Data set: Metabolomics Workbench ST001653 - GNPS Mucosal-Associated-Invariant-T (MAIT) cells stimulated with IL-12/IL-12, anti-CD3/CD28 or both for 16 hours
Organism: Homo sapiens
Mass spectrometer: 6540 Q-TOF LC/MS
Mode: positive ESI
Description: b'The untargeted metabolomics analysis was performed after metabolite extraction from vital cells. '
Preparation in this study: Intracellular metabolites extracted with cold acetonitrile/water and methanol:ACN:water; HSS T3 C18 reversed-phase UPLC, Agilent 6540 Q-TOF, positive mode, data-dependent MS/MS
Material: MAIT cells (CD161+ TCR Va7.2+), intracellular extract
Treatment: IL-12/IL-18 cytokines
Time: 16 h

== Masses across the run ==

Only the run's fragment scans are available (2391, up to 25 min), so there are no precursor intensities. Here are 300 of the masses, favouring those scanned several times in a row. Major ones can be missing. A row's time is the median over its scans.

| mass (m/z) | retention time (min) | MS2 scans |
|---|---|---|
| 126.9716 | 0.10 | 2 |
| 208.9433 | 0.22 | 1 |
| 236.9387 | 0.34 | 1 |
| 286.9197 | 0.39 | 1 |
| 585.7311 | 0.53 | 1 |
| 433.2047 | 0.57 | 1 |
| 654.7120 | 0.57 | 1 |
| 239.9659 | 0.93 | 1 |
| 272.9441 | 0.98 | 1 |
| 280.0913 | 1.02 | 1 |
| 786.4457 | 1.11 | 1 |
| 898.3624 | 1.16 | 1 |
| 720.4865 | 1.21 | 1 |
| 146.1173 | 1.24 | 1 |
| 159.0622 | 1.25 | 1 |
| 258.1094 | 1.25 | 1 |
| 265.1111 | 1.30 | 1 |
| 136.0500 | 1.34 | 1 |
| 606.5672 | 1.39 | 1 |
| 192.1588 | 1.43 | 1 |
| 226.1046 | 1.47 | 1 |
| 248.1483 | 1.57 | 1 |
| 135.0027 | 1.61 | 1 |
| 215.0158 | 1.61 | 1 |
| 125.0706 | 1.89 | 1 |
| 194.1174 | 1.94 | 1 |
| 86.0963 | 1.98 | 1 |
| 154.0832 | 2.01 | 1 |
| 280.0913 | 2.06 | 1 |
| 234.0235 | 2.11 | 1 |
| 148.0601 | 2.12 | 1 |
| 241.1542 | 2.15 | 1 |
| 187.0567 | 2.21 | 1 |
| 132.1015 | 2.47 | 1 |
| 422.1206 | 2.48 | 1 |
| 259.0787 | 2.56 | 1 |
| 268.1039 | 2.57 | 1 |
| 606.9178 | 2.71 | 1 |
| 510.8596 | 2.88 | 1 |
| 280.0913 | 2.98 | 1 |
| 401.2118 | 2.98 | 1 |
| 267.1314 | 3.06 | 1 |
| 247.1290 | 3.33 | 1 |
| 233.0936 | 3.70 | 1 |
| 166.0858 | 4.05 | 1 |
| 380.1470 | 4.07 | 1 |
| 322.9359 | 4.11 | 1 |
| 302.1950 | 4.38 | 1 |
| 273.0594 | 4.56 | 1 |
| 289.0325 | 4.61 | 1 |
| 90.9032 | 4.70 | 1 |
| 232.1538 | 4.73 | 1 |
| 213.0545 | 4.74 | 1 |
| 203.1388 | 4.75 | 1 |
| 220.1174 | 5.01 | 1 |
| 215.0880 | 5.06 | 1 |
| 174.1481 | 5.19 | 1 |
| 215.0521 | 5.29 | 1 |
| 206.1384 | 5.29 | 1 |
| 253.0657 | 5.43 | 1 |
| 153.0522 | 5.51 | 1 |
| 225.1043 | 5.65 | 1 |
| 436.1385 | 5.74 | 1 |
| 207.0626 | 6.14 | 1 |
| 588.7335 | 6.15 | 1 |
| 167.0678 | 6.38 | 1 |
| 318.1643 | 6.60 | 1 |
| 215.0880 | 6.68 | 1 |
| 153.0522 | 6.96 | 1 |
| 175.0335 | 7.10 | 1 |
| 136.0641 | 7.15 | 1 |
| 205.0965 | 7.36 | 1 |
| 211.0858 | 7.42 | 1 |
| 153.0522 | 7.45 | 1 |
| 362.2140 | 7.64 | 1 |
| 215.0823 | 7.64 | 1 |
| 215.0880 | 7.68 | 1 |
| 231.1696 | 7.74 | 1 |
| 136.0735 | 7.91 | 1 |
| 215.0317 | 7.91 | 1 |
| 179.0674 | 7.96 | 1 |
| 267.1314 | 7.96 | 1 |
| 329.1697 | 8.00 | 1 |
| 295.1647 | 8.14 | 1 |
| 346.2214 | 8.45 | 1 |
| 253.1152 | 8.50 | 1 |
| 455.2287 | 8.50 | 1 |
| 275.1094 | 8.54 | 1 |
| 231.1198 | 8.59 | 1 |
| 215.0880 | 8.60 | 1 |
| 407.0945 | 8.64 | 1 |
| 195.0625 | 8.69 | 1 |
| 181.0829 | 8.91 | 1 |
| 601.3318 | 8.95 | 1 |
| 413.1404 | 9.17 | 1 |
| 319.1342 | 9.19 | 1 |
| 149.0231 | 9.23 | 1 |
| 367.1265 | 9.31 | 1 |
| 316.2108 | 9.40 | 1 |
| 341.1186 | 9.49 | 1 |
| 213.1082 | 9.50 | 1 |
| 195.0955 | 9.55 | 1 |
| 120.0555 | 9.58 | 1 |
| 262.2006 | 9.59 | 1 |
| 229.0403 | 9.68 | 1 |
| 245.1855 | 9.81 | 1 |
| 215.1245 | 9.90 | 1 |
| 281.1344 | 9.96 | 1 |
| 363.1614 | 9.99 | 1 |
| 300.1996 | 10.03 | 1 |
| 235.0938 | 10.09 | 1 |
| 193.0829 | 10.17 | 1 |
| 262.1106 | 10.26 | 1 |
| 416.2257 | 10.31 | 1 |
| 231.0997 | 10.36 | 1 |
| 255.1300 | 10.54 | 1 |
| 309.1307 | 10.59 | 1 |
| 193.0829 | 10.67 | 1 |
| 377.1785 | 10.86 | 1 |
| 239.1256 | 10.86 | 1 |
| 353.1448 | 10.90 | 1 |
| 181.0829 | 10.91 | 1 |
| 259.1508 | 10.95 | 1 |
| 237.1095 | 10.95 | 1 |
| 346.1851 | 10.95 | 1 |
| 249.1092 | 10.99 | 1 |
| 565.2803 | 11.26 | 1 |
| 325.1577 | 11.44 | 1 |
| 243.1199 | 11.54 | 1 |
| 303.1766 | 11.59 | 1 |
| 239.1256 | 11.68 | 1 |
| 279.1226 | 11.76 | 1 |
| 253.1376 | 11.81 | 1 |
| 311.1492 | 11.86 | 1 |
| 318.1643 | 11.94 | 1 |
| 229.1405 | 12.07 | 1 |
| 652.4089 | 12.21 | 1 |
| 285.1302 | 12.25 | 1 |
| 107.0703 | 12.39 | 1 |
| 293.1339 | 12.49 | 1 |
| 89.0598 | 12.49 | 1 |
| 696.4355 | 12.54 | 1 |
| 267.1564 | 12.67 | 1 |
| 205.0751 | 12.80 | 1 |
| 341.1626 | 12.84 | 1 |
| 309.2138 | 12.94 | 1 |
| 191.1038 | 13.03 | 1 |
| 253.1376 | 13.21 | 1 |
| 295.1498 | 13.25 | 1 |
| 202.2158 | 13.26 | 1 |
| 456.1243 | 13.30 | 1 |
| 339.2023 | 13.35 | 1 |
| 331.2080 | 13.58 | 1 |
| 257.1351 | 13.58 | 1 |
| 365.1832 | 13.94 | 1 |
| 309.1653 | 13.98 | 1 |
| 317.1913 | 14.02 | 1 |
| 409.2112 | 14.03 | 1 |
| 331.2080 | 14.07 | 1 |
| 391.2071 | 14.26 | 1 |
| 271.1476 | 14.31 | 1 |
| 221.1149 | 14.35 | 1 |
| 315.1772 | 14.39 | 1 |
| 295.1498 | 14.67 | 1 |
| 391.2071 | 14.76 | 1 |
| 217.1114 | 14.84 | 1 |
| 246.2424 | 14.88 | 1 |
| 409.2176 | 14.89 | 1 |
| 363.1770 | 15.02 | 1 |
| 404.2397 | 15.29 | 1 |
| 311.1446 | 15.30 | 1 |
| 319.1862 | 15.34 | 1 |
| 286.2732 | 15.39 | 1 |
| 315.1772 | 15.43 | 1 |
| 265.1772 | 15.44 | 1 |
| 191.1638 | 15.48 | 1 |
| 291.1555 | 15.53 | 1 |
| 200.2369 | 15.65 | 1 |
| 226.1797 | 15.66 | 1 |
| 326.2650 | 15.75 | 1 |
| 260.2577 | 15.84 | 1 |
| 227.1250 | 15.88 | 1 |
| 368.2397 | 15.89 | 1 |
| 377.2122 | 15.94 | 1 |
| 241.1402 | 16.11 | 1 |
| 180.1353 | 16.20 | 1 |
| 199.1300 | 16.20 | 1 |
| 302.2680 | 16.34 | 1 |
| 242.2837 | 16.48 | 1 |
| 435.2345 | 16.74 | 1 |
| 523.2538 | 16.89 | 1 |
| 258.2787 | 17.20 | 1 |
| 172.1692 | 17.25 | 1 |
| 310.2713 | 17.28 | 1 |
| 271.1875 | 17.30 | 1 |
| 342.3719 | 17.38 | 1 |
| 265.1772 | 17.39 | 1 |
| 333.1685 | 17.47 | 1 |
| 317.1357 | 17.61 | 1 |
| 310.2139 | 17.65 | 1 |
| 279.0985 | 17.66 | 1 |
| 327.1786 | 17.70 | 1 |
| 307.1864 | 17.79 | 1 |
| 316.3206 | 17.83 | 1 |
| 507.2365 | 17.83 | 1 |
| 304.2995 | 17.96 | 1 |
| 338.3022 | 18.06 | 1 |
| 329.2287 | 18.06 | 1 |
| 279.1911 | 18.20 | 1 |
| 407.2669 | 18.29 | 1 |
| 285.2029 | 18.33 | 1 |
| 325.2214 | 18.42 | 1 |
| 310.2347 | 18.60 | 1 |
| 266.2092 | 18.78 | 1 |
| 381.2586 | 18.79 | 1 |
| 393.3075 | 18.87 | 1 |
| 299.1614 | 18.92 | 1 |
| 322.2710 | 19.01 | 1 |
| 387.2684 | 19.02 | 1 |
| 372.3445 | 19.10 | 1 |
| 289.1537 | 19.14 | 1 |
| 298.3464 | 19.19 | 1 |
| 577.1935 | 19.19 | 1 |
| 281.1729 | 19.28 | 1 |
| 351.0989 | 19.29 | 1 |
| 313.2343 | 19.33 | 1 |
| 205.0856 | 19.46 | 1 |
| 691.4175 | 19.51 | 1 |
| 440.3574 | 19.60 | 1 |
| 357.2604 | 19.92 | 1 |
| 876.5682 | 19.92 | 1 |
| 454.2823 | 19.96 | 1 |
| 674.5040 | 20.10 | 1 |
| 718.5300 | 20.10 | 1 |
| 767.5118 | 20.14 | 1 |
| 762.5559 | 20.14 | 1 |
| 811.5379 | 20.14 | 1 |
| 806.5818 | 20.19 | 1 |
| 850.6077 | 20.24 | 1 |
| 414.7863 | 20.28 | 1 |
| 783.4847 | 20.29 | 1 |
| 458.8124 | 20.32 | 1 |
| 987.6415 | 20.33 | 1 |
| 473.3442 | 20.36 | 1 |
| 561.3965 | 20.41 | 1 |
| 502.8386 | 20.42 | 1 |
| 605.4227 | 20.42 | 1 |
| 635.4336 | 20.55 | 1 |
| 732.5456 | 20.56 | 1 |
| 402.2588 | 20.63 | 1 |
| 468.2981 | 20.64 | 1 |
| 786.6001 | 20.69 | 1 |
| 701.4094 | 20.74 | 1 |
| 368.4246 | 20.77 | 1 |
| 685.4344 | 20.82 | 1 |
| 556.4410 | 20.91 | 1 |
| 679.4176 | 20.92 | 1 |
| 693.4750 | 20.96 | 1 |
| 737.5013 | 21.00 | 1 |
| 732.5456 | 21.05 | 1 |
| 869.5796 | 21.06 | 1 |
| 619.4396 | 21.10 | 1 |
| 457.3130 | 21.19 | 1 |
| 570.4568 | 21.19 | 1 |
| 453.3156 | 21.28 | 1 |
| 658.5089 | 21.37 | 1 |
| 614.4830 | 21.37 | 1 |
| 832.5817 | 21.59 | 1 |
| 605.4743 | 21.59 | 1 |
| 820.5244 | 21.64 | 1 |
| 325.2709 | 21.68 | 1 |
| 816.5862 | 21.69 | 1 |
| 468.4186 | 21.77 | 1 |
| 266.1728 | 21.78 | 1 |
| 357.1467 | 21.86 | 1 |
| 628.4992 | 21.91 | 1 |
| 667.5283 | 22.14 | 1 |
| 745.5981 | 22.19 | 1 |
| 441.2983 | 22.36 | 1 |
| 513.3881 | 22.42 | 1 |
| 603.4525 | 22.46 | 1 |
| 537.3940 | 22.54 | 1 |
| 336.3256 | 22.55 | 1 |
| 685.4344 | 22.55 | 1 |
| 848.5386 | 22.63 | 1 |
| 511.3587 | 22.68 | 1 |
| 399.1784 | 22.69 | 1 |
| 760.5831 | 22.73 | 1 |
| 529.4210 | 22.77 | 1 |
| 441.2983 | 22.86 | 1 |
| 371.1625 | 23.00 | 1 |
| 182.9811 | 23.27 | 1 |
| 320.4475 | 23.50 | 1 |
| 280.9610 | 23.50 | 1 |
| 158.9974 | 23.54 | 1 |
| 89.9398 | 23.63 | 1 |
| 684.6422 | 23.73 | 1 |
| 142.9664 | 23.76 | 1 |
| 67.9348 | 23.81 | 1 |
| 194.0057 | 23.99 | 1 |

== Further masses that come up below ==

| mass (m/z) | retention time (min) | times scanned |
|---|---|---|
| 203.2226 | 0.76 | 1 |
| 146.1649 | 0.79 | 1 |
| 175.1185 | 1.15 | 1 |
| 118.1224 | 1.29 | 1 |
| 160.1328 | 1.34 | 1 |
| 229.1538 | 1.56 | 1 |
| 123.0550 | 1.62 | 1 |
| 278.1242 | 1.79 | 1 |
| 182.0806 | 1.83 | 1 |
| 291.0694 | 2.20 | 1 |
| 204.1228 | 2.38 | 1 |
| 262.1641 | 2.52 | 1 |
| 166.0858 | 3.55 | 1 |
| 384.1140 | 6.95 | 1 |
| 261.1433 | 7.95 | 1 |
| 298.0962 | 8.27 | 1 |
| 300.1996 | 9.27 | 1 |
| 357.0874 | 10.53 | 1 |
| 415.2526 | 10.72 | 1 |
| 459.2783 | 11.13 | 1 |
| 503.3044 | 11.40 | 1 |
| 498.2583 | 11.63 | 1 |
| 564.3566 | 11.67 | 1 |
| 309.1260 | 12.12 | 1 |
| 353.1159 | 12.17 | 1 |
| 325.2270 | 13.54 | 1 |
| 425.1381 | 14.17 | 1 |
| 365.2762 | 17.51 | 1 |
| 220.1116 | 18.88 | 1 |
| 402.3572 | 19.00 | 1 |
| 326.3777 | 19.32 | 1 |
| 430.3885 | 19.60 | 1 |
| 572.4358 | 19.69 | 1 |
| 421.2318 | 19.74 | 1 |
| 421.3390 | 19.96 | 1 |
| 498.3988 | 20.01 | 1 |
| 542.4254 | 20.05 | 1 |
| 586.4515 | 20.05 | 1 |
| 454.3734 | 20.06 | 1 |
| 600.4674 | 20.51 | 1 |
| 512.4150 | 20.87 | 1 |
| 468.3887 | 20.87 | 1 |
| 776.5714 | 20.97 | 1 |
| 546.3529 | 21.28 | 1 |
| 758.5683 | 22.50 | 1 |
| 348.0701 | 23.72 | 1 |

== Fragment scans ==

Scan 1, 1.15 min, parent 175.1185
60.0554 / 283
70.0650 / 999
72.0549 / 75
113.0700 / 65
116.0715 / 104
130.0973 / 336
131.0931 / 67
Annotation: Assigned product ions: 130.0973 C5H12N3O+, 70.0650 C4H8N+. Tentatively Arginine, NC(N)=NCCCC(N)C(=O)O or a related isomer (C6H14N4O2, [M+H]+). Confidence 0.50.
Possible structures for C6H14N4O2 [M+H]+ (probability): Arginine, NC(N)=NCCCC(N)C(=O)O: 33%; none of these: 67%

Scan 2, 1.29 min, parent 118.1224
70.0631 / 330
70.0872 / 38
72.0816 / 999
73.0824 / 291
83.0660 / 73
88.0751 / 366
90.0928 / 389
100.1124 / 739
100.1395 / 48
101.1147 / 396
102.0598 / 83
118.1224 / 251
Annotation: Best structure, with high confidence: N,N-Diethylethanolamine, CCN(CC)CCO (C6H15NO, [M+H]+). This scan alone may not settle the call. Confidence 0.91.
Possible structures for C6H15NO [M+H]+ (probability): N,N-Diethylethanolamine, CCN(CC)CCO: 91%; none of these: 9%

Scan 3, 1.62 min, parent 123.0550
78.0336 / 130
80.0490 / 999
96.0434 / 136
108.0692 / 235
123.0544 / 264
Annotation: Fragment formulas: 96.0434 C5H6NO+, 80.0490 C5H6N+. Likely Nicotinamide, NC(=O)c1cccnc1 (C6H6N2O, [M+H]+). Confidence 0.87.
Possible structures for C6H6N2O [M+H]+ (probability): Nicotinamide, NC(=O)c1cccnc1: 87%; none of these: 13%

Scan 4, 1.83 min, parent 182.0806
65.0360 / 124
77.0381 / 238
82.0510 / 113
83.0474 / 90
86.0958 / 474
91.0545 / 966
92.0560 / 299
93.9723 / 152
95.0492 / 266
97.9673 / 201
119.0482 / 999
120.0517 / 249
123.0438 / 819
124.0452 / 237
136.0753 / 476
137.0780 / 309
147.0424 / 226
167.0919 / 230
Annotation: Likely Tyrosine, NC(Cc1ccc(O)cc1)C(=O)O (C9H11NO3, [M+H]+). Confidence 0.84. Class: Carboxylic acids and derivatives. This scan alone may not settle the call.
Possible structures for C9H11NO3 [M+H]+ (probability): Tyrosine, NC(Cc1ccc(O)cc1)C(=O)O: 84%; none of these: 16%

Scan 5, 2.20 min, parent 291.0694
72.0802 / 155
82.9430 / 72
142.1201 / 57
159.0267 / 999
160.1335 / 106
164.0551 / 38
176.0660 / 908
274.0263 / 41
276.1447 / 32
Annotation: Peaks explained: 176.0660 C5H10N3O4+, 72.0802 C4H10N+. Likely Inosine, O=c1nc[nH]c2c1ncn2C1OC(CO)C(O)C1O (C10H12N4O5, [M+Na]+). Confidence 0.79.
Possible structures for C10H12N4O5 [M+Na]+ (probability): Inosine, O=c1nc[nH]c2c1ncn2C1OC(CO)C(O)C1O: 79%; Allopurinol riboside, OCC1OC(n2ncc3c(O)ncnc32)C(O)C1O: 3%; none of these: 18%

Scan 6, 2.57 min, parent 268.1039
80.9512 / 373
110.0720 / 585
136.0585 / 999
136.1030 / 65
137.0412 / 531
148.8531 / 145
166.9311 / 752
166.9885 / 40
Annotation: Tentatively Adenosine, Nc1ncnc2c1ncn2C1OC(CO)C(O)C1O (C10H13N5O4, [M+H]+). Some main peaks are unassigned, so the spectrum may be mixed.

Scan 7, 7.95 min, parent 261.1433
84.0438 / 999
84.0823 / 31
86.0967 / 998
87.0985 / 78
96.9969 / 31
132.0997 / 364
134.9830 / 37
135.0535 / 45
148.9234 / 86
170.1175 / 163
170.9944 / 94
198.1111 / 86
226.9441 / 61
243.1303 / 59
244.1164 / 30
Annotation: [M+H]+ of C11H20N2O5; probably gamma-Glutamylleucine, CC(C)CC(NC(=O)CCC(N)C(=O)O)C(=O)O or a near isomer. This scan alone may not settle the call. Confidence 0.85.
Possible structures for C11H20N2O5 [M+H]+ (probability): gamma-Glutamylleucine, CC(C)CC(NC(=O)CCC(N)C(=O)O)C(=O)O: 43%; gamma-Glu-Ile, CCC(C)C(NC(=O)CCC(N)C(=O)O)C(=O)O: 4%; CC(C)CC(NC(CCC(N)=O)C(=O)O)C(=O)O: 3%; Glu-Leu, CC(C)CC(NC(=O)C(N)CCC(=O)O)C(=O)O: 3%; none of these: 47%

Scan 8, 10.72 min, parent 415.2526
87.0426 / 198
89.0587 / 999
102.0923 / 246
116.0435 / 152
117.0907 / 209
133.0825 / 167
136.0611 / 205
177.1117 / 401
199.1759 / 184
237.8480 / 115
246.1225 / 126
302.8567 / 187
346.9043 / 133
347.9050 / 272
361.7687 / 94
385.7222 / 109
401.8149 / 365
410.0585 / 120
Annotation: Peaks explained: 177.1117 C8H17O4+, 117.0907 C6H13O2+, 89.0587 C4H9O2+. Likely Nonaethylene glycol, OCCOCCOCCOCCOCCOCCOCCOCCOCCO (C18H38O10, [M+H]+). Some main peaks are unassigned, so the spectrum may be mixed.

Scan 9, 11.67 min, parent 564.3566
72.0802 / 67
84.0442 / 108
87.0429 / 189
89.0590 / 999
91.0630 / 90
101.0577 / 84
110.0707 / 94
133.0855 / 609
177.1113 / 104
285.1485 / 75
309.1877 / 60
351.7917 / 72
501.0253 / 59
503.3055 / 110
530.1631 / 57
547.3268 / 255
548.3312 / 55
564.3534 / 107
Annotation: Assigned ions: 503.3055 C22H47O12+, 133.0855 C6H13O3+, 89.0590 C4H9O2+. Likely dodecaethylene glycol, OCCOCCOCCOCCOCCOCCOCCOCCOCCOCCOCCOCCO (C24H50O13, [M+NH4]+). Confidence 0.89.
Possible structures for C24H50O13 [M+NH4]+ (probability): dodecaethylene glycol, OCCOCCOCCOCCOCCOCCOCCOCCOCCOCCOCCOCCO: 89%; none of these: 11%

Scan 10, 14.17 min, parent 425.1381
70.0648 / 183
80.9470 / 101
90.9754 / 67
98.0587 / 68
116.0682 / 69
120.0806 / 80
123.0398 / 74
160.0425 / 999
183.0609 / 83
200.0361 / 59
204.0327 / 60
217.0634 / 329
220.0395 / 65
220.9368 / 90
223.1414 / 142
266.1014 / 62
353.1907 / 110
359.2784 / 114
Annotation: Fragments: 183.0609 C4H11N2O6+, 160.0425 C6H10NO2S+, 70.0648 C4H8N+. Tentatively Furbucillin, CC(C)CC(OC(=O)c1ccco1)C(=O)NC1C(=O)N2C1SC(C)(C)C2C(=O)O or a related isomer (C19H24N2O7S, [M+H]+). Confidence 0.60.

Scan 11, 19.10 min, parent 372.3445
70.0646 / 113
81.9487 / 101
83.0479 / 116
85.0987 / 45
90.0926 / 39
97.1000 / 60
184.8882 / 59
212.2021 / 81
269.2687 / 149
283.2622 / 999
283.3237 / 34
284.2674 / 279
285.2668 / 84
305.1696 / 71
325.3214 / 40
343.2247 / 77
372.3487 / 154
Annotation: Tentatively 2-hexadecanoyloxyethyl-(2-hydroxyethyl)-dimethylazanium, CCCCCCCCCCCCCCCC(=O)OCC[N+](C)(C)CCO or a related isomer (C22H46NO3, [M]+). This scan alone may not settle the call. Confidence 0.59.

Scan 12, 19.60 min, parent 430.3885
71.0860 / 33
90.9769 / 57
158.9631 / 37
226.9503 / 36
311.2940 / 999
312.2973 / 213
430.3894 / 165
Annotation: Tentatively bis(2-hydroxyethyl)-methyl-(2-octadecanoyloxyethyl)azanium, CCCCCCCCCCCCCCCCCC(=O)OCC[N+](C)(CCO)CCO or a related isomer (C25H52NO4, [M]+). Confidence 0.60.

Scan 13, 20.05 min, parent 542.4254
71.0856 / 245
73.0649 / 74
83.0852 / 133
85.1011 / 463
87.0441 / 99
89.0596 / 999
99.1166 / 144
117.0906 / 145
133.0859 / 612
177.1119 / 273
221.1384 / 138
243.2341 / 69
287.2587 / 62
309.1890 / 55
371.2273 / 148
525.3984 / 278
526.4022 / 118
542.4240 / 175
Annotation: Assigned product ions: 525.3984 C27H57O9+, 177.1119 C8H17O4+, 133.0859 C6H13O3+, 89.0596 C4H9O2+, 85.1011 C6H13+, 71.0856 C5H11+. Tentatively CCCCCCCCCCCOCCOCCOCCOCCOCCOCCOCCOCCO or a related isomer (C27H56O9, [M+NH4]+). Confidence 0.57. Class: Organooxygen compounds.

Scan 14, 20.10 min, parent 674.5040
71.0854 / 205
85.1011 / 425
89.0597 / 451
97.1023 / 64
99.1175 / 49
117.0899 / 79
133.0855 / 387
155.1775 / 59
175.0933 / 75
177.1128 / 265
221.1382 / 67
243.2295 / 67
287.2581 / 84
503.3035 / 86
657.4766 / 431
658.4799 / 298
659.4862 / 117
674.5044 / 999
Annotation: Fragment formulas: 657.4766 C33H69O12+, 177.1128 C8H17O4+, 133.0855 C6H13O3+, 89.0597 C4H9O2+, 85.1011 C6H13+, 71.0854 C5H11+. Tentatively CCCCCCCCCCCOCCOCCOCCOCCOCCOCCOCCOCCOCCOCCOCCO or a related isomer (C33H68O12, [M+NH4]+). Confidence 0.50.
Possible structures for C33H68O12 [M+NH4]+ (probability): CCCCCCCCCCCOCCOCCOCCOCCOCCOCCOCCOCCOCCOCCOCCO: 38%; CCCCCCOCCOCCOCCOCCOCCOCCOCCOCCOCCOCCOCCOCCCCC: 10%; none of these: 52%

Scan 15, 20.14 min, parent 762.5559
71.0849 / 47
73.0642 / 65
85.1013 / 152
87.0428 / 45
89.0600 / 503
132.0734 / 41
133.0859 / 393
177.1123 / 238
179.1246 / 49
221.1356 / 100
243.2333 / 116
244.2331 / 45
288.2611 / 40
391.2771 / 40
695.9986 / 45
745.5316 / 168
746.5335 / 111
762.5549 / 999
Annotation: Assigned ions: 133.0859 C6H13O3+, 89.0600 C4H9O2+. Tentatively CCCCCCCCCCCOCCOCCOCCOCCOCCOCCOCCOCCOCCOCCOCCOCCOCCO or a related isomer (C37H76O14, [M+NH4]+). Confidence 0.51. Class: Organooxygen compounds.
Possible structures for C37H76O14 [M+NH4]+ (probability): CCCCCCCCCCCOCCOCCOCCOCCOCCOCCOCCOCCOCCOCCOCCOCCOCCO: 37%; none of these: 63%

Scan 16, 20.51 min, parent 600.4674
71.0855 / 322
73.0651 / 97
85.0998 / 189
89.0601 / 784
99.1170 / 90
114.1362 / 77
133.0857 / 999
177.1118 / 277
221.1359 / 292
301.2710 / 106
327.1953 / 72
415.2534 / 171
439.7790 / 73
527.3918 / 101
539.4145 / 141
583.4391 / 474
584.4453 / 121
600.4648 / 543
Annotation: Neutral losses: H3N (ammonia) to 583.4391. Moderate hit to Polidocanol, O(CCOCCOCCOCCO)CCOCCOCCOCCOCCOCCCCCCCCCCCC; C30H62O10 as [M+NH4]+. The formula is firmer than the structure. Branching and double-bond position are not determined by this spectrum.

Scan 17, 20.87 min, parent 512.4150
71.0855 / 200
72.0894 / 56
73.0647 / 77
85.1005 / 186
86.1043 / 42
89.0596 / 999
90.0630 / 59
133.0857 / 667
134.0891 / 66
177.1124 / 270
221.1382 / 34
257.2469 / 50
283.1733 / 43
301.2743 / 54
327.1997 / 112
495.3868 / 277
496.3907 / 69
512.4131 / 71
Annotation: Fragment formulas: 495.3868 C26H55O8+, 177.1124 C8H17O4+, 133.0857 C6H13O3+, 89.0596 C4H9O2+, 85.1005 C6H13+, 71.0855 C5H11+. Tentatively Dodecylheptaglycol, CCCCCCCCCCCCOCCOCCOCCOCCOCCOCCOCCO or a related isomer (C26H54O8, [M+NH4]+). Confidence 0.64. Class: Organooxygen compounds.

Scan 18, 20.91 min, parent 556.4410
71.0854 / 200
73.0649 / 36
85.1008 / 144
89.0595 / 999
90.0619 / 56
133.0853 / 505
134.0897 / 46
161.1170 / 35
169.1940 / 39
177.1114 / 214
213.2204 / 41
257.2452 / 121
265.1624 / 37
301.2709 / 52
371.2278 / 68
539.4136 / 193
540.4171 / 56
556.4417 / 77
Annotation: Assigned ions: 177.1114 C8H17O4+, 133.0853 C6H13O3+, 89.0595 C4H9O2+, 71.0854 C5H11+. Tentatively Octaethylene glycol monododecyl ether, CCCCCCCCCCCCOCCOCCOCCOCCOCCOCCOCCOCCO or a related isomer (C28H58O9, [M+NH4]+). Confidence 0.56.

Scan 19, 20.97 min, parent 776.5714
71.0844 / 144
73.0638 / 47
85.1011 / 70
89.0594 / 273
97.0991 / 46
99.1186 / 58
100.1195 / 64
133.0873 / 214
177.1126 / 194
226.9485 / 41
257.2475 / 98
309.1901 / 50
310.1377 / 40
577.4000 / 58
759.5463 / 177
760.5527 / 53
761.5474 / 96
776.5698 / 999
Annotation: Peaks explained: 759.5463 C38H79O14+, 177.1126 C8H17O4+, 89.0594 C4H9O2+. [M+NH4]+ of C38H78O14; probably CCCCCCCCCCCCOCCOCCOCCOCCOCCOCCOCCOCCOCCOCCOCCOCCOCCO or a near isomer. Confidence 0.71.

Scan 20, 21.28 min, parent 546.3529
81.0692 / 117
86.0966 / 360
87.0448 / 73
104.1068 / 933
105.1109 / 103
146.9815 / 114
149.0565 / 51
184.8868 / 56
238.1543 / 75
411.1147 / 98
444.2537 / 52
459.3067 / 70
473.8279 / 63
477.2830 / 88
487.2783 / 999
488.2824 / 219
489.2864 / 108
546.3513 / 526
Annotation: Level 3: C26H54NO7P | [M+Na]+ | LPC 18:0 or isomer.

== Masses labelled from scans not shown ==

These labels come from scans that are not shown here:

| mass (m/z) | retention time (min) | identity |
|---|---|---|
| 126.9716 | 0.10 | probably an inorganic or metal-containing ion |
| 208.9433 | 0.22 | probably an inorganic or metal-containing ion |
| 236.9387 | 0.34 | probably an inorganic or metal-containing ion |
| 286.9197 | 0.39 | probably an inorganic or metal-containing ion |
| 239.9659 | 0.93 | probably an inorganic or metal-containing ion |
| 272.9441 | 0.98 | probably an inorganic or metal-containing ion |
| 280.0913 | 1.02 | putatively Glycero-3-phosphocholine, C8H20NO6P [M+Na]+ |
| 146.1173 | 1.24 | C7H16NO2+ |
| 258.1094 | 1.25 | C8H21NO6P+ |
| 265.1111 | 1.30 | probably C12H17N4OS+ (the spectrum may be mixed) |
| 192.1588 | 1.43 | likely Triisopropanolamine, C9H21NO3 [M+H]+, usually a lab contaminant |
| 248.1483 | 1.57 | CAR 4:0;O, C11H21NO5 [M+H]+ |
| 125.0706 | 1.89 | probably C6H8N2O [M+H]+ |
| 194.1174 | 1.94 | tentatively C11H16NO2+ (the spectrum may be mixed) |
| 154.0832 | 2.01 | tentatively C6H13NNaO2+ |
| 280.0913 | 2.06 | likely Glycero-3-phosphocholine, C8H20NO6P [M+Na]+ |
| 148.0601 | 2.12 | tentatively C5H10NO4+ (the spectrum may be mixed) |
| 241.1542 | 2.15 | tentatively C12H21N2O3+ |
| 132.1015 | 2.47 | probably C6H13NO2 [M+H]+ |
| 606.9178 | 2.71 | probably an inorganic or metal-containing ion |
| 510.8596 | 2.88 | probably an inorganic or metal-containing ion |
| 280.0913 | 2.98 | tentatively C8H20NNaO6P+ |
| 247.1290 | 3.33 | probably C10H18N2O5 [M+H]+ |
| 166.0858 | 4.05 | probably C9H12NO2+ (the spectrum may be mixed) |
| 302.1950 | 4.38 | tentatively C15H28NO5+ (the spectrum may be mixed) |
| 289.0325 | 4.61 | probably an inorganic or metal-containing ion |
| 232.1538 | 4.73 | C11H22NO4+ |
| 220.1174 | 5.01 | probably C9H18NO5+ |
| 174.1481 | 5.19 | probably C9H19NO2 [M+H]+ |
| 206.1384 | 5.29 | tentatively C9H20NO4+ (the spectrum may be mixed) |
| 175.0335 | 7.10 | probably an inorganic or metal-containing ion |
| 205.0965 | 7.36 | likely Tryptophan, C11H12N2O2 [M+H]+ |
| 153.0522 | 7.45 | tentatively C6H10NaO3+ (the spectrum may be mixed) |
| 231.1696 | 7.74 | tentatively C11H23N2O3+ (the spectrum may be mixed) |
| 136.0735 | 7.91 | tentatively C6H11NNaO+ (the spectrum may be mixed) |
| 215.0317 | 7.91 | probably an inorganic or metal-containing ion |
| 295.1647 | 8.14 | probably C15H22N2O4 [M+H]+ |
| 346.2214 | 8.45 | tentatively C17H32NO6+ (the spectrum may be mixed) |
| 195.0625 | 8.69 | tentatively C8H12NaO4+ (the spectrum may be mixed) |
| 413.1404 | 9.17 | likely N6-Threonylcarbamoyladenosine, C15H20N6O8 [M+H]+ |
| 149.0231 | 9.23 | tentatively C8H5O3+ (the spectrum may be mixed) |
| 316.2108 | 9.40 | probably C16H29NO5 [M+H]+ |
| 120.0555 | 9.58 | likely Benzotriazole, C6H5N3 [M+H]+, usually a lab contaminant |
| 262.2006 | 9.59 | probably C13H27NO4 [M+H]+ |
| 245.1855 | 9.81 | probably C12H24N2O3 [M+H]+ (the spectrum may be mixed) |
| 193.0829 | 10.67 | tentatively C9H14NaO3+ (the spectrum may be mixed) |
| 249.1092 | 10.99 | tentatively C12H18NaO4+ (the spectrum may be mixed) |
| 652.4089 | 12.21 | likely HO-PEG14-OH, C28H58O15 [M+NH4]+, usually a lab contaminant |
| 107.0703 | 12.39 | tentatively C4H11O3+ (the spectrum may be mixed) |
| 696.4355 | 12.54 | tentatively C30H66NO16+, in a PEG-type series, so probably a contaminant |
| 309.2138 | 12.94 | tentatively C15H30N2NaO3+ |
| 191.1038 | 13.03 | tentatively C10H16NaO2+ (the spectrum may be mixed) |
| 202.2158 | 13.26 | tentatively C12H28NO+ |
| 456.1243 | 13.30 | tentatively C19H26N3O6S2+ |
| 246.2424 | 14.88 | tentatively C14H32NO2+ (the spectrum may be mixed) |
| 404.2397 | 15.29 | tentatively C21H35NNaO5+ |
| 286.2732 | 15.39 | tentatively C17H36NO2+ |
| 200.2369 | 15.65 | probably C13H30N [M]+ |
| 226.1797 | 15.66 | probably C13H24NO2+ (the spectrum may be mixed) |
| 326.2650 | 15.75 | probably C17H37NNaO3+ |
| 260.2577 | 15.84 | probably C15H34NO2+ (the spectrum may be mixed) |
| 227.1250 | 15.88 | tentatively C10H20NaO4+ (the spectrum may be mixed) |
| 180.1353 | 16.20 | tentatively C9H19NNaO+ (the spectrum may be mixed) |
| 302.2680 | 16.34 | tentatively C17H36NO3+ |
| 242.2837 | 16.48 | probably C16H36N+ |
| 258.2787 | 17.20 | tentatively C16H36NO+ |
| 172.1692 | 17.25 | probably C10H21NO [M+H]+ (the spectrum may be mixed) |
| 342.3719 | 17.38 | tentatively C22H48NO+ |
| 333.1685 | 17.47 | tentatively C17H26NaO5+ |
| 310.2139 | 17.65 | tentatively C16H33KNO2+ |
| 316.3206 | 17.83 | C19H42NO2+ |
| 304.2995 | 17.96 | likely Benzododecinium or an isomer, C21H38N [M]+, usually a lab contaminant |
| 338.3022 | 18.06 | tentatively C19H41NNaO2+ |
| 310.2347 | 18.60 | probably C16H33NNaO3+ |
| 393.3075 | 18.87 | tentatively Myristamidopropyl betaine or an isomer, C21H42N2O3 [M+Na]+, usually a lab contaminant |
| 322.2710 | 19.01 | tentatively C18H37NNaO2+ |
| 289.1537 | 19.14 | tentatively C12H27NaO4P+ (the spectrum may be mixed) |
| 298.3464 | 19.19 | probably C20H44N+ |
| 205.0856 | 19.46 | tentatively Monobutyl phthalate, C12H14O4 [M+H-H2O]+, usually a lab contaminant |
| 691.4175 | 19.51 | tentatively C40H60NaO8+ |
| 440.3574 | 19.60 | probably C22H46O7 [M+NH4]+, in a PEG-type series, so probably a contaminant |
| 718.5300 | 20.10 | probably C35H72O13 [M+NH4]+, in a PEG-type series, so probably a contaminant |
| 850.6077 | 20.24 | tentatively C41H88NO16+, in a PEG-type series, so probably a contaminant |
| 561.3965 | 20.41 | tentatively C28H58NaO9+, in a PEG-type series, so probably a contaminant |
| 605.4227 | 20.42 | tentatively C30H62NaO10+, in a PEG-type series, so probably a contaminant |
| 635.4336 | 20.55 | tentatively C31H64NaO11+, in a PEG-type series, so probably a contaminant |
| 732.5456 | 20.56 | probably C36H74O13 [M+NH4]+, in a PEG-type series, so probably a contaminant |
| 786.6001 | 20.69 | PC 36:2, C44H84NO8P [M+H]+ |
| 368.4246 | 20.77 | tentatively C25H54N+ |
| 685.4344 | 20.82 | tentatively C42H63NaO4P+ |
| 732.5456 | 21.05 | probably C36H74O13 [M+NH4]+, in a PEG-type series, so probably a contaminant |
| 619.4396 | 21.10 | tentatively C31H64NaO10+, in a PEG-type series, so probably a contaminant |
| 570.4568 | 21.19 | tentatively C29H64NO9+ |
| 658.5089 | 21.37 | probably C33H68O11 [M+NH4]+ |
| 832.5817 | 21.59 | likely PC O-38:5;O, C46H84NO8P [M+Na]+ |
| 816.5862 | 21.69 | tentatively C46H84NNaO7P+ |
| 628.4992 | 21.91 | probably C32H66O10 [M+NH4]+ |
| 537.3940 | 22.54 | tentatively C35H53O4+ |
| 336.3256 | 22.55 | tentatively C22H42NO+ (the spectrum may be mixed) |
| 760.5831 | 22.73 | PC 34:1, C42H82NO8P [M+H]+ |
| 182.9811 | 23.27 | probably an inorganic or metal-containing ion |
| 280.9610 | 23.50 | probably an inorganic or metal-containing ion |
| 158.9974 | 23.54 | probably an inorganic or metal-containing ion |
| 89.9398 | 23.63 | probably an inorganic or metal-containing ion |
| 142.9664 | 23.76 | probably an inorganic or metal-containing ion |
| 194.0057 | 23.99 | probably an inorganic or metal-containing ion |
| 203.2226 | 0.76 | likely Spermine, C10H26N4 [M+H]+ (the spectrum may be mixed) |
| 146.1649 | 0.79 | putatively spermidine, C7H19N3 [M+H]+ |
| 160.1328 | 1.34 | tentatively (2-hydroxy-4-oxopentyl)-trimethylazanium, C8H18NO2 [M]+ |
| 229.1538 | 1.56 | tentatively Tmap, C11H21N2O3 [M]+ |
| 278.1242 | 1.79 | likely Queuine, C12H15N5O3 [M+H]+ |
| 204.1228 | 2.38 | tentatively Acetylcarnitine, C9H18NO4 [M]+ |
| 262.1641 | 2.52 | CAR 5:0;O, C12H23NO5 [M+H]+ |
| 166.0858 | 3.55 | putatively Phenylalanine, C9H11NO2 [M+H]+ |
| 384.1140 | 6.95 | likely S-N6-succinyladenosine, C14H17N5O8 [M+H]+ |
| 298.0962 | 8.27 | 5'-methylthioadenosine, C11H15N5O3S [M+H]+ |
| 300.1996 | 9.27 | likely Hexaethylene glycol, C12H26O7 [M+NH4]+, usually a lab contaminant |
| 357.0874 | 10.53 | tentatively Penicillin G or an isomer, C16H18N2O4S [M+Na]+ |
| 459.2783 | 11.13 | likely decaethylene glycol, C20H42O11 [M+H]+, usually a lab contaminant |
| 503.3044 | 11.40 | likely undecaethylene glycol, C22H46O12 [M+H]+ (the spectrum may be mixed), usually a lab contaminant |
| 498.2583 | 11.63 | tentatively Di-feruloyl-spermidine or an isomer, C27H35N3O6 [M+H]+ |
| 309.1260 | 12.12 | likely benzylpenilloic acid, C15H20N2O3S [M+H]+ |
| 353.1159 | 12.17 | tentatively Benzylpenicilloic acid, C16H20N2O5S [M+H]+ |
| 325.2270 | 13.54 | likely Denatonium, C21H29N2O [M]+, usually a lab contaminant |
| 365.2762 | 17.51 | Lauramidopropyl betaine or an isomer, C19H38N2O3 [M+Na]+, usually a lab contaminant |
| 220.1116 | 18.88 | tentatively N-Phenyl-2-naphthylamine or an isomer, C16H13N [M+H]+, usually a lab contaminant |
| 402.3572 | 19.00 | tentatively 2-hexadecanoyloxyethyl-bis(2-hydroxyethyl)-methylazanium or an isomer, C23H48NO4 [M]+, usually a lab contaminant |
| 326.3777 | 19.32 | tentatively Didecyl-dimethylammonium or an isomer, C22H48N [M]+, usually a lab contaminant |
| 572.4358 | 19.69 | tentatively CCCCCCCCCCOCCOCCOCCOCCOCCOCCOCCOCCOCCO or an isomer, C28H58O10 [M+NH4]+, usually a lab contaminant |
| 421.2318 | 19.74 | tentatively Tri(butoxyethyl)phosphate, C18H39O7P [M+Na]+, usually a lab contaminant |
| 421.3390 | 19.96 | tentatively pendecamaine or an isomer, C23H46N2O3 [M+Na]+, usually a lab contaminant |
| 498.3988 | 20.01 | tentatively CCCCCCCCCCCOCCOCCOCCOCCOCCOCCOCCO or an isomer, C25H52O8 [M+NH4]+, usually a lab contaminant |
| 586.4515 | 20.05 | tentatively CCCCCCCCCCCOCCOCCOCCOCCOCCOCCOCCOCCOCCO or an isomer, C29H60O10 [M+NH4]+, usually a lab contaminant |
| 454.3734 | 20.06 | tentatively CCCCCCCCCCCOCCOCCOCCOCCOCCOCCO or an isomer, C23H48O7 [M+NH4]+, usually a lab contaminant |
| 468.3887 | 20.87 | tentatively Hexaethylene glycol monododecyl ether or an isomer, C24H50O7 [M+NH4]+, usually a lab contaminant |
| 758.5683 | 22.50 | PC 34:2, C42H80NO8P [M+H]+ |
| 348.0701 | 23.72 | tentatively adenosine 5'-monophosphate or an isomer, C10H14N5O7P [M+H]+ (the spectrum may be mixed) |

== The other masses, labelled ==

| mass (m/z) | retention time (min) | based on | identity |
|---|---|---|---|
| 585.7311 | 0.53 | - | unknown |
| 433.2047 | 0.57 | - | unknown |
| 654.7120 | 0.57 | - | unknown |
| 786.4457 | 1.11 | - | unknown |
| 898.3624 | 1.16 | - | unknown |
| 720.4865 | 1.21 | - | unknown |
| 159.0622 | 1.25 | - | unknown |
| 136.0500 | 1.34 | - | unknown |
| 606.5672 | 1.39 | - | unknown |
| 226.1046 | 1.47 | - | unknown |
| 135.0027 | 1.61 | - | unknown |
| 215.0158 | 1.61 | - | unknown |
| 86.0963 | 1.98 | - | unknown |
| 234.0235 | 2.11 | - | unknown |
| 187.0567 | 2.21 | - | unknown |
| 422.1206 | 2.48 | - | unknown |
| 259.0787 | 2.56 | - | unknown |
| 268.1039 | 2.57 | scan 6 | tentatively Adenosine, C10H13N5O4 [M+H]+ (the spectrum may be mixed) |
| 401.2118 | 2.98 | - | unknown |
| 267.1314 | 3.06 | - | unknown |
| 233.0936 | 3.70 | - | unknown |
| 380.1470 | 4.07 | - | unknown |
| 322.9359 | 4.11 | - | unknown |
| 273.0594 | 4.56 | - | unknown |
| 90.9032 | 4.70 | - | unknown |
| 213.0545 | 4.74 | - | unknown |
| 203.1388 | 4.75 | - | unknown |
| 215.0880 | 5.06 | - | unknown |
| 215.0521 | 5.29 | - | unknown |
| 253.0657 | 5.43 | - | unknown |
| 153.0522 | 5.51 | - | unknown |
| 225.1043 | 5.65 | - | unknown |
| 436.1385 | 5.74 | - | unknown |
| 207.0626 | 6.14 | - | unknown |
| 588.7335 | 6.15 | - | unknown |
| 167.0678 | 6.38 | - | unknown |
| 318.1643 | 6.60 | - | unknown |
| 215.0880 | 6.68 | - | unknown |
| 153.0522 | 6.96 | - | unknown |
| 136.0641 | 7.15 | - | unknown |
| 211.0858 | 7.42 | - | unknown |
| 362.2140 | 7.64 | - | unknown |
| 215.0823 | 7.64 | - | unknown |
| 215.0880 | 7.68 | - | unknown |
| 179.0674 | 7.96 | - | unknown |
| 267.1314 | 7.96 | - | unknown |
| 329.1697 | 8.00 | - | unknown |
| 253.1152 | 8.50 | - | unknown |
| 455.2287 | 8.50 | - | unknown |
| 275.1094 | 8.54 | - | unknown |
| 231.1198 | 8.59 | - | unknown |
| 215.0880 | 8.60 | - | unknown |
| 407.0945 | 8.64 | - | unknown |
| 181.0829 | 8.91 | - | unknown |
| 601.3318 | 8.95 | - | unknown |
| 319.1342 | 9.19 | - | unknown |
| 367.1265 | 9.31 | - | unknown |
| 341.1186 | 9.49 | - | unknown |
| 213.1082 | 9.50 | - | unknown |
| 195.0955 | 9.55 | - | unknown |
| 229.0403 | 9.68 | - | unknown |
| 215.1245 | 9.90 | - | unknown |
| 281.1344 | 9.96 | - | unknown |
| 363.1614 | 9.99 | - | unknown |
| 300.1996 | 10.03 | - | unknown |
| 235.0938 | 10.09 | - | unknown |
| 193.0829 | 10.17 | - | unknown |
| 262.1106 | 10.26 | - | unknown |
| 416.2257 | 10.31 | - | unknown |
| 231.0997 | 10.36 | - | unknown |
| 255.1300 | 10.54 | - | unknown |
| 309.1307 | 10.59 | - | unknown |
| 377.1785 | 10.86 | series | likely an ethoxylated polymer, one of a series 44.026 Da apart in neutral mass |
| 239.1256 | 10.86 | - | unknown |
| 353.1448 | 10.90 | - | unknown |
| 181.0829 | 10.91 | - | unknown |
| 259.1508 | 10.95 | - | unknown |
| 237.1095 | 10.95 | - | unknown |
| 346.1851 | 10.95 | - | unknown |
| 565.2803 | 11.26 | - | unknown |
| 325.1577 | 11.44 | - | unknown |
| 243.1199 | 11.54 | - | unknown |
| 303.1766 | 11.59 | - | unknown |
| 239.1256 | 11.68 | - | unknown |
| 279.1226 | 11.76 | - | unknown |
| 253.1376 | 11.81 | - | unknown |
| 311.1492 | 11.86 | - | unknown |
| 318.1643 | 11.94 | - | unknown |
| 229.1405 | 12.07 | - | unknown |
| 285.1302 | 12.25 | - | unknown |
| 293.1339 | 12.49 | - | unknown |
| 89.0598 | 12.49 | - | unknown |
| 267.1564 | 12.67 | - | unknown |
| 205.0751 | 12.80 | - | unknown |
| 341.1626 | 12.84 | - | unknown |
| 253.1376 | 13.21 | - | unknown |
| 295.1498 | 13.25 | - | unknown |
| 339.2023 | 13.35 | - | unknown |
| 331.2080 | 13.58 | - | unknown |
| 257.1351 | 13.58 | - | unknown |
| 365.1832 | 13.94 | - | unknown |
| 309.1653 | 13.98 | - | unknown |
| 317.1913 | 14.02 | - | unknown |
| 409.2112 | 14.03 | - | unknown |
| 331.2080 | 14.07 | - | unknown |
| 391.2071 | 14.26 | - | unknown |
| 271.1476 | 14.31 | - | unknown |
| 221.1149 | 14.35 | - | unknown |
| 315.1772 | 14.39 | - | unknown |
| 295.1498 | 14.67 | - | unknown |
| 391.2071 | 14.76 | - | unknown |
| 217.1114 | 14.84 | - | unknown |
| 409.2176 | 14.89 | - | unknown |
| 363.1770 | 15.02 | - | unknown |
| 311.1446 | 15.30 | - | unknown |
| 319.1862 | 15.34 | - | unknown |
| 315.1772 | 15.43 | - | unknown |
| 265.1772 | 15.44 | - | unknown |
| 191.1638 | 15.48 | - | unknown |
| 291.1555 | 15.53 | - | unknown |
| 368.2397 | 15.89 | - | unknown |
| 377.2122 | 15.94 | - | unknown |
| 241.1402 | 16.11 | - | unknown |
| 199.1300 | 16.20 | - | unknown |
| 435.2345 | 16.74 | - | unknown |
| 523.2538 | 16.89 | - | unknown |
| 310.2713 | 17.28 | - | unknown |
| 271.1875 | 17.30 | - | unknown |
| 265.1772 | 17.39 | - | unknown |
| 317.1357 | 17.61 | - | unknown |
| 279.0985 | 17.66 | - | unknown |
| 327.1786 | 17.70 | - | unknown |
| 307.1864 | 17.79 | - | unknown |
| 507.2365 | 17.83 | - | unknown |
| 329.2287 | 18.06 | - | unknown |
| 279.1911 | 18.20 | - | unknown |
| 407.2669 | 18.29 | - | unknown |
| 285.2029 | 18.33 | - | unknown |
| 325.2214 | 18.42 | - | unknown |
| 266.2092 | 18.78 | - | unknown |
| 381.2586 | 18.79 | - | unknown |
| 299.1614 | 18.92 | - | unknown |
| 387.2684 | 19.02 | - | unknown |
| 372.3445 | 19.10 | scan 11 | tentatively 2-hexadecanoyloxyethyl-(2-hydroxyethyl)-dimethylazanium or an isomer, C22H46NO3 [M]+ |
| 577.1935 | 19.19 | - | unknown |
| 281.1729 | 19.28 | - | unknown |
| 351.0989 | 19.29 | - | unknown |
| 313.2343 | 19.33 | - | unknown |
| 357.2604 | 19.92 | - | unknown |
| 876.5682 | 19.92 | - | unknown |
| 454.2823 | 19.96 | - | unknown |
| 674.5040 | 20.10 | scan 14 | tentatively CCCCCCCCCCCOCCOCCOCCOCCOCCOCCOCCOCCOCCOCCOCCO or an isomer, C33H68O12 [M+NH4]+, usually a lab contaminant |
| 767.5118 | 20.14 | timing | probably [M+Na]+ of the molecule that gives 762.5559 (C37H76O14), usually a lab contaminant |
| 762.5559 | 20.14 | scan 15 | tentatively CCCCCCCCCCCOCCOCCOCCOCCOCCOCCOCCOCCOCCOCCOCCOCCOCCO or an isomer, C37H76O14 [M+NH4]+, usually a lab contaminant |
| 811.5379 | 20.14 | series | likely an ethoxylated polymer, one of a series 44.026 Da apart in neutral mass |
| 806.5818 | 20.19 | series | likely an ethoxylated polymer, one of a series 44.026 Da apart in neutral mass |
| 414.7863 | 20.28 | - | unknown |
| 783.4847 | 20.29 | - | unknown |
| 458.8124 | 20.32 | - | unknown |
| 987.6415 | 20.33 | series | likely an ethoxylated polymer, one of a series 44.026 Da apart in neutral mass |
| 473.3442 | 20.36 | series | likely an ethoxylated polymer, one of a series 44.026 Da apart in neutral mass |
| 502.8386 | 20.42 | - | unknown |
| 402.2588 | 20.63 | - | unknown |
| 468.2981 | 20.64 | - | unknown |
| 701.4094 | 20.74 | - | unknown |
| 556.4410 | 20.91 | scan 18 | tentatively Octaethylene glycol monododecyl ether or an isomer, C28H58O9 [M+NH4]+, usually a lab contaminant |
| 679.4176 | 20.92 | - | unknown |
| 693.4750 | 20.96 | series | likely an ethoxylated polymer, one of a series 44.026 Da apart in neutral mass |
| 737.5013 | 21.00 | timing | probably [M+Na]+ of the molecule that gives 732.5456 (C36H74O13), in a PEG-type series, so probably a contaminant |
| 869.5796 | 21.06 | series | likely an ethoxylated polymer, one of a series 44.026 Da apart in neutral mass |
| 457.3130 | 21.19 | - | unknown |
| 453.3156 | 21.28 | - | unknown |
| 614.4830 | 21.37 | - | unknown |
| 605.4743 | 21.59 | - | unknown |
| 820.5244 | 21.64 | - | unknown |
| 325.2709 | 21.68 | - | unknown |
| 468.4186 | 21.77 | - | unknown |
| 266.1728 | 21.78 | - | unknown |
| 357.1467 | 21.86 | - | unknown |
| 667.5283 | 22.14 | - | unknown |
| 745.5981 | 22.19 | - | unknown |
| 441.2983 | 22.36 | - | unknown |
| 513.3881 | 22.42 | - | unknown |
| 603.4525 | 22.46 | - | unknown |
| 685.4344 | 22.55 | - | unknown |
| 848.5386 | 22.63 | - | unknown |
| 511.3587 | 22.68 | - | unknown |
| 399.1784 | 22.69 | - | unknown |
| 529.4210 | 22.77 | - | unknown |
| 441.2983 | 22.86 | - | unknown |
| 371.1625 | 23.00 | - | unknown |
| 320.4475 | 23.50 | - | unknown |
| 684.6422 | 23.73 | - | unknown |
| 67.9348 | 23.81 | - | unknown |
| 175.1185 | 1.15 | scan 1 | tentatively Arginine or an isomer, C6H14N4O2 [M+H]+ |
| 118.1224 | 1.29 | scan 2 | likely N,N-Diethylethanolamine, C6H15NO [M+H]+, usually a lab contaminant |
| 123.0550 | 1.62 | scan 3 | likely Nicotinamide, C6H6N2O [M+H]+ |
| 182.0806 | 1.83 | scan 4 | likely Tyrosine, C9H11NO3 [M+H]+ |
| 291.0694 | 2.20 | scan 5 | likely Inosine, C10H12N4O5 [M+Na]+ |
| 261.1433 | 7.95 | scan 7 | likely gamma-Glutamylleucine or an isomer, C11H20N2O5 [M+H]+ |
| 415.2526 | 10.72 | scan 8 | likely Nonaethylene glycol, C18H38O10 [M+H]+ (the spectrum may be mixed), usually a lab contaminant |
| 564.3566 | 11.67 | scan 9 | likely dodecaethylene glycol, C24H50O13 [M+NH4]+, usually a lab contaminant |
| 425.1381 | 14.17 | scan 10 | tentatively Furbucillin or an isomer, C19H24N2O7S [M+H]+ |
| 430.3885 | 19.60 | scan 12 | tentatively bis(2-hydroxyethyl)-methyl-(2-octadecanoyloxyethyl)azanium or an isomer, C25H52NO4 [M]+, usually a lab contaminant |
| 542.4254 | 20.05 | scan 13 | tentatively CCCCCCCCCCCOCCOCCOCCOCCOCCOCCOCCOCCO or an isomer, C27H56O9 [M+NH4]+, usually a lab contaminant |
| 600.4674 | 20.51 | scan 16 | tentatively Polidocanol or an isomer, C30H62O10 [M+NH4]+, usually a lab contaminant |
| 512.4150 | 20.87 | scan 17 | tentatively Dodecylheptaglycol or an isomer, C26H54O8 [M+NH4]+, usually a lab contaminant |
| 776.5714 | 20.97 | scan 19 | likely CCCCCCCCCCCCOCCOCCOCCOCCOCCOCCOCCOCCOCCOCCOCCOCCOCCO or an isomer, C38H78O14 [M+NH4]+, usually a lab contaminant |
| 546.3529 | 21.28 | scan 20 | tentatively LPC 18:0 or an isomer, C26H54NO7P [M+Na]+ |

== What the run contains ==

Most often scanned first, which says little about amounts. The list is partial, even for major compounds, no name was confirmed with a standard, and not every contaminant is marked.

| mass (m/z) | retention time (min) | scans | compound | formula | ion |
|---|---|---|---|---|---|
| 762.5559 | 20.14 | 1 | tentatively CCCCCCCCCCCOCCOCCOCCOCCOCCOCCOCCOCCOCCOCCOCCOCCOCCO or an isomer, usually a lab contaminant | C37H76O14 | [M+NH4]+ |
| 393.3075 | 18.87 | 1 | tentatively Myristamidopropyl betaine or an isomer, usually a lab contaminant | C21H42N2O3 | [M+Na]+ |
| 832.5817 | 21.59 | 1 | likely PC O-38:5;O | C46H84NO8P | [M+Na]+ |
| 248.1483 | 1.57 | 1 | CAR 4:0;O | C11H21NO5 | [M+H]+ |
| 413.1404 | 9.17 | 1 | likely N6-Threonylcarbamoyladenosine | C15H20N6O8 | [M+H]+ |
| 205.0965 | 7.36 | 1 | likely Tryptophan | C11H12N2O2 | [M+H]+ |
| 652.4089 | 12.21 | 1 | likely HO-PEG14-OH, usually a lab contaminant | C28H58O15 | [M+NH4]+ |
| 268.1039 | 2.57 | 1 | tentatively Adenosine (the spectrum may be mixed) | C10H13N5O4 | [M+H]+ |
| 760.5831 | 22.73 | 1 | PC 34:1 | C42H82NO8P | [M+H]+ |
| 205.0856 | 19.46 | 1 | tentatively Monobutyl phthalate, usually a lab contaminant | C12H14O4 | [M+H-H2O]+ |
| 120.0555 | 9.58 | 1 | likely Benzotriazole, usually a lab contaminant | C6H5N3 | [M+H]+ |
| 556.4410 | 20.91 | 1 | tentatively Octaethylene glycol monododecyl ether or an isomer, usually a lab contaminant | C28H58O9 | [M+NH4]+ |
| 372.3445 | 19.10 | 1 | tentatively 2-hexadecanoyloxyethyl-(2-hydroxyethyl)-dimethylazanium or an isomer | C22H46NO3 | [M]+ |
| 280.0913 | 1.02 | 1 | putatively Glycero-3-phosphocholine | C8H20NO6P | [M+Na]+ |
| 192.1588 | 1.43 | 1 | likely Triisopropanolamine, usually a lab contaminant | C9H21NO3 | [M+H]+ |
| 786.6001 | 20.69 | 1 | PC 36:2 | C44H84NO8P | [M+H]+ |
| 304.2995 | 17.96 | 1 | likely Benzododecinium or an isomer, usually a lab contaminant | C21H38N | [M]+ |
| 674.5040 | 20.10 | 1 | tentatively CCCCCCCCCCCOCCOCCOCCOCCOCCOCCOCCOCCOCCOCCOCCO or an isomer, usually a lab contaminant | C33H68O12 | [M+NH4]+ |
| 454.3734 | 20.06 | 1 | tentatively CCCCCCCCCCCOCCOCCOCCOCCOCCOCCO or an isomer, usually a lab contaminant | C23H48O7 | [M+NH4]+ |
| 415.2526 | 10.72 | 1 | likely Nonaethylene glycol (the spectrum may be mixed), usually a lab contaminant | C18H38O10 | [M+H]+ |
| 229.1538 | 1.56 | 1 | tentatively Tmap | C11H21N2O3 | [M]+ |
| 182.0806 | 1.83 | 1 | likely Tyrosine | C9H11NO3 | [M+H]+ |
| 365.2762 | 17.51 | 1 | Lauramidopropyl betaine or an isomer, usually a lab contaminant | C19H38N2O3 | [M+Na]+ |
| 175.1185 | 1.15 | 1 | tentatively Arginine or an isomer | C6H14N4O2 | [M+H]+ |
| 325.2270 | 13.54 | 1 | likely Denatonium, usually a lab contaminant | C21H29N2O | [M]+ |
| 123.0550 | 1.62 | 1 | likely Nicotinamide | C6H6N2O | [M+H]+ |
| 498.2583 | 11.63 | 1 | tentatively Di-feruloyl-spermidine or an isomer | C27H35N3O6 | [M+H]+ |
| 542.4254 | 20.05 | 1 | tentatively CCCCCCCCCCCOCCOCCOCCOCCOCCOCCOCCOCCO or an isomer, usually a lab contaminant | C27H56O9 | [M+NH4]+ |
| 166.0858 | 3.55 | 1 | putatively Phenylalanine | C9H11NO2 | [M+H]+ |
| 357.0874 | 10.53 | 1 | tentatively Penicillin G or an isomer | C16H18N2O4S | [M+Na]+ |
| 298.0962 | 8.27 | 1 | 5'-methylthioadenosine | C11H15N5O3S | [M+H]+ |
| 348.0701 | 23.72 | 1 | tentatively adenosine 5'-monophosphate or an isomer (the spectrum may be mixed) | C10H14N5O7P | [M+H]+ |
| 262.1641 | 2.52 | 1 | CAR 5:0;O | C12H23NO5 | [M+H]+ |
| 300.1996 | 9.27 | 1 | likely Hexaethylene glycol, usually a lab contaminant | C12H26O7 | [M+NH4]+ |
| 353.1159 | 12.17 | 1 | tentatively Benzylpenicilloic acid | C16H20N2O5S | [M+H]+ |
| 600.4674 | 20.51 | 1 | tentatively Polidocanol or an isomer, usually a lab contaminant | C30H62O10 | [M+NH4]+ |
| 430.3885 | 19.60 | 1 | tentatively bis(2-hydroxyethyl)-methyl-(2-octadecanoyloxyethyl)azanium or an isomer, usually a lab contaminant | C25H52NO4 | [M]+ |
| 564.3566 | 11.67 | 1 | likely dodecaethylene glycol, usually a lab contaminant | C24H50O13 | [M+NH4]+ |
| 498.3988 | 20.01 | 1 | tentatively CCCCCCCCCCCOCCOCCOCCOCCOCCOCCOCCO or an isomer, usually a lab contaminant | C25H52O8 | [M+NH4]+ |
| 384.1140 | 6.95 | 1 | likely S-N6-succinyladenosine | C14H17N5O8 | [M+H]+ |
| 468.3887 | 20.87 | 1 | tentatively Hexaethylene glycol monododecyl ether or an isomer, usually a lab contaminant | C24H50O7 | [M+NH4]+ |
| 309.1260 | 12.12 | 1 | likely benzylpenilloic acid | C15H20N2O3S | [M+H]+ |
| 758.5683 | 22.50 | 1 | PC 34:2 | C42H80NO8P | [M+H]+ |
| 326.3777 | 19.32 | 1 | tentatively Didecyl-dimethylammonium or an isomer, usually a lab contaminant | C22H48N | [M]+ |
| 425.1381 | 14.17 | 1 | tentatively Furbucillin or an isomer | C19H24N2O7S | [M+H]+ |
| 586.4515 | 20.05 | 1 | tentatively CCCCCCCCCCCOCCOCCOCCOCCOCCOCCOCCOCCOCCO or an isomer, usually a lab contaminant | C29H60O10 | [M+NH4]+ |
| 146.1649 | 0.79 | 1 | putatively spermidine | C7H19N3 | [M+H]+ |
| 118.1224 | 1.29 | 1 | likely N,N-Diethylethanolamine, usually a lab contaminant | C6H15NO | [M+H]+ |
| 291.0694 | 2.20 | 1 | likely Inosine | C10H12N4O5 | [M+Na]+ |
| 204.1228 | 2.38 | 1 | tentatively Acetylcarnitine | C9H18NO4 | [M]+ |
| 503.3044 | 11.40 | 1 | likely undecaethylene glycol (the spectrum may be mixed), usually a lab contaminant | C22H46O12 | [M+H]+ |
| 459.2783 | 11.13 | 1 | likely decaethylene glycol, usually a lab contaminant | C20H42O11 | [M+H]+ |
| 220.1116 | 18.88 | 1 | tentatively N-Phenyl-2-naphthylamine or an isomer, usually a lab contaminant | C16H13N | [M+H]+ |
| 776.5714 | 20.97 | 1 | likely CCCCCCCCCCCCOCCOCCOCCOCCOCCOCCOCCOCCOCCOCCOCCOCCOCCO or an isomer, usually a lab contaminant | C38H78O14 | [M+NH4]+ |
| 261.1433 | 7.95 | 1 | likely gamma-Glutamylleucine or an isomer | C11H20N2O5 | [M+H]+ |
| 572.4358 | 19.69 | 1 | tentatively CCCCCCCCCCOCCOCCOCCOCCOCCOCCOCCOCCOCCO or an isomer, usually a lab contaminant | C28H58O10 | [M+NH4]+ |
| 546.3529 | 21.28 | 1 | tentatively LPC 18:0 or an isomer | C26H54NO7P | [M+Na]+ |
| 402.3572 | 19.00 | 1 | tentatively 2-hexadecanoyloxyethyl-bis(2-hydroxyethyl)-methylazanium or an isomer, usually a lab contaminant | C23H48NO4 | [M]+ |
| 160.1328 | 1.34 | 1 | tentatively (2-hydroxy-4-oxopentyl)-trimethylazanium | C8H18NO2 | [M]+ |
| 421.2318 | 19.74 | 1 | tentatively Tri(butoxyethyl)phosphate, usually a lab contaminant | C18H39O7P | [M+Na]+ |
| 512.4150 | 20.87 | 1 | tentatively Dodecylheptaglycol or an isomer, usually a lab contaminant | C26H54O8 | [M+NH4]+ |
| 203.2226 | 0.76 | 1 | likely Spermine (the spectrum may be mixed) | C10H26N4 | [M+H]+ |
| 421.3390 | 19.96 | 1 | tentatively pendecamaine or an isomer, usually a lab contaminant | C23H46N2O3 | [M+Na]+ |
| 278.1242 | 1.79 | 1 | likely Queuine | C12H15N5O3 | [M+H]+ |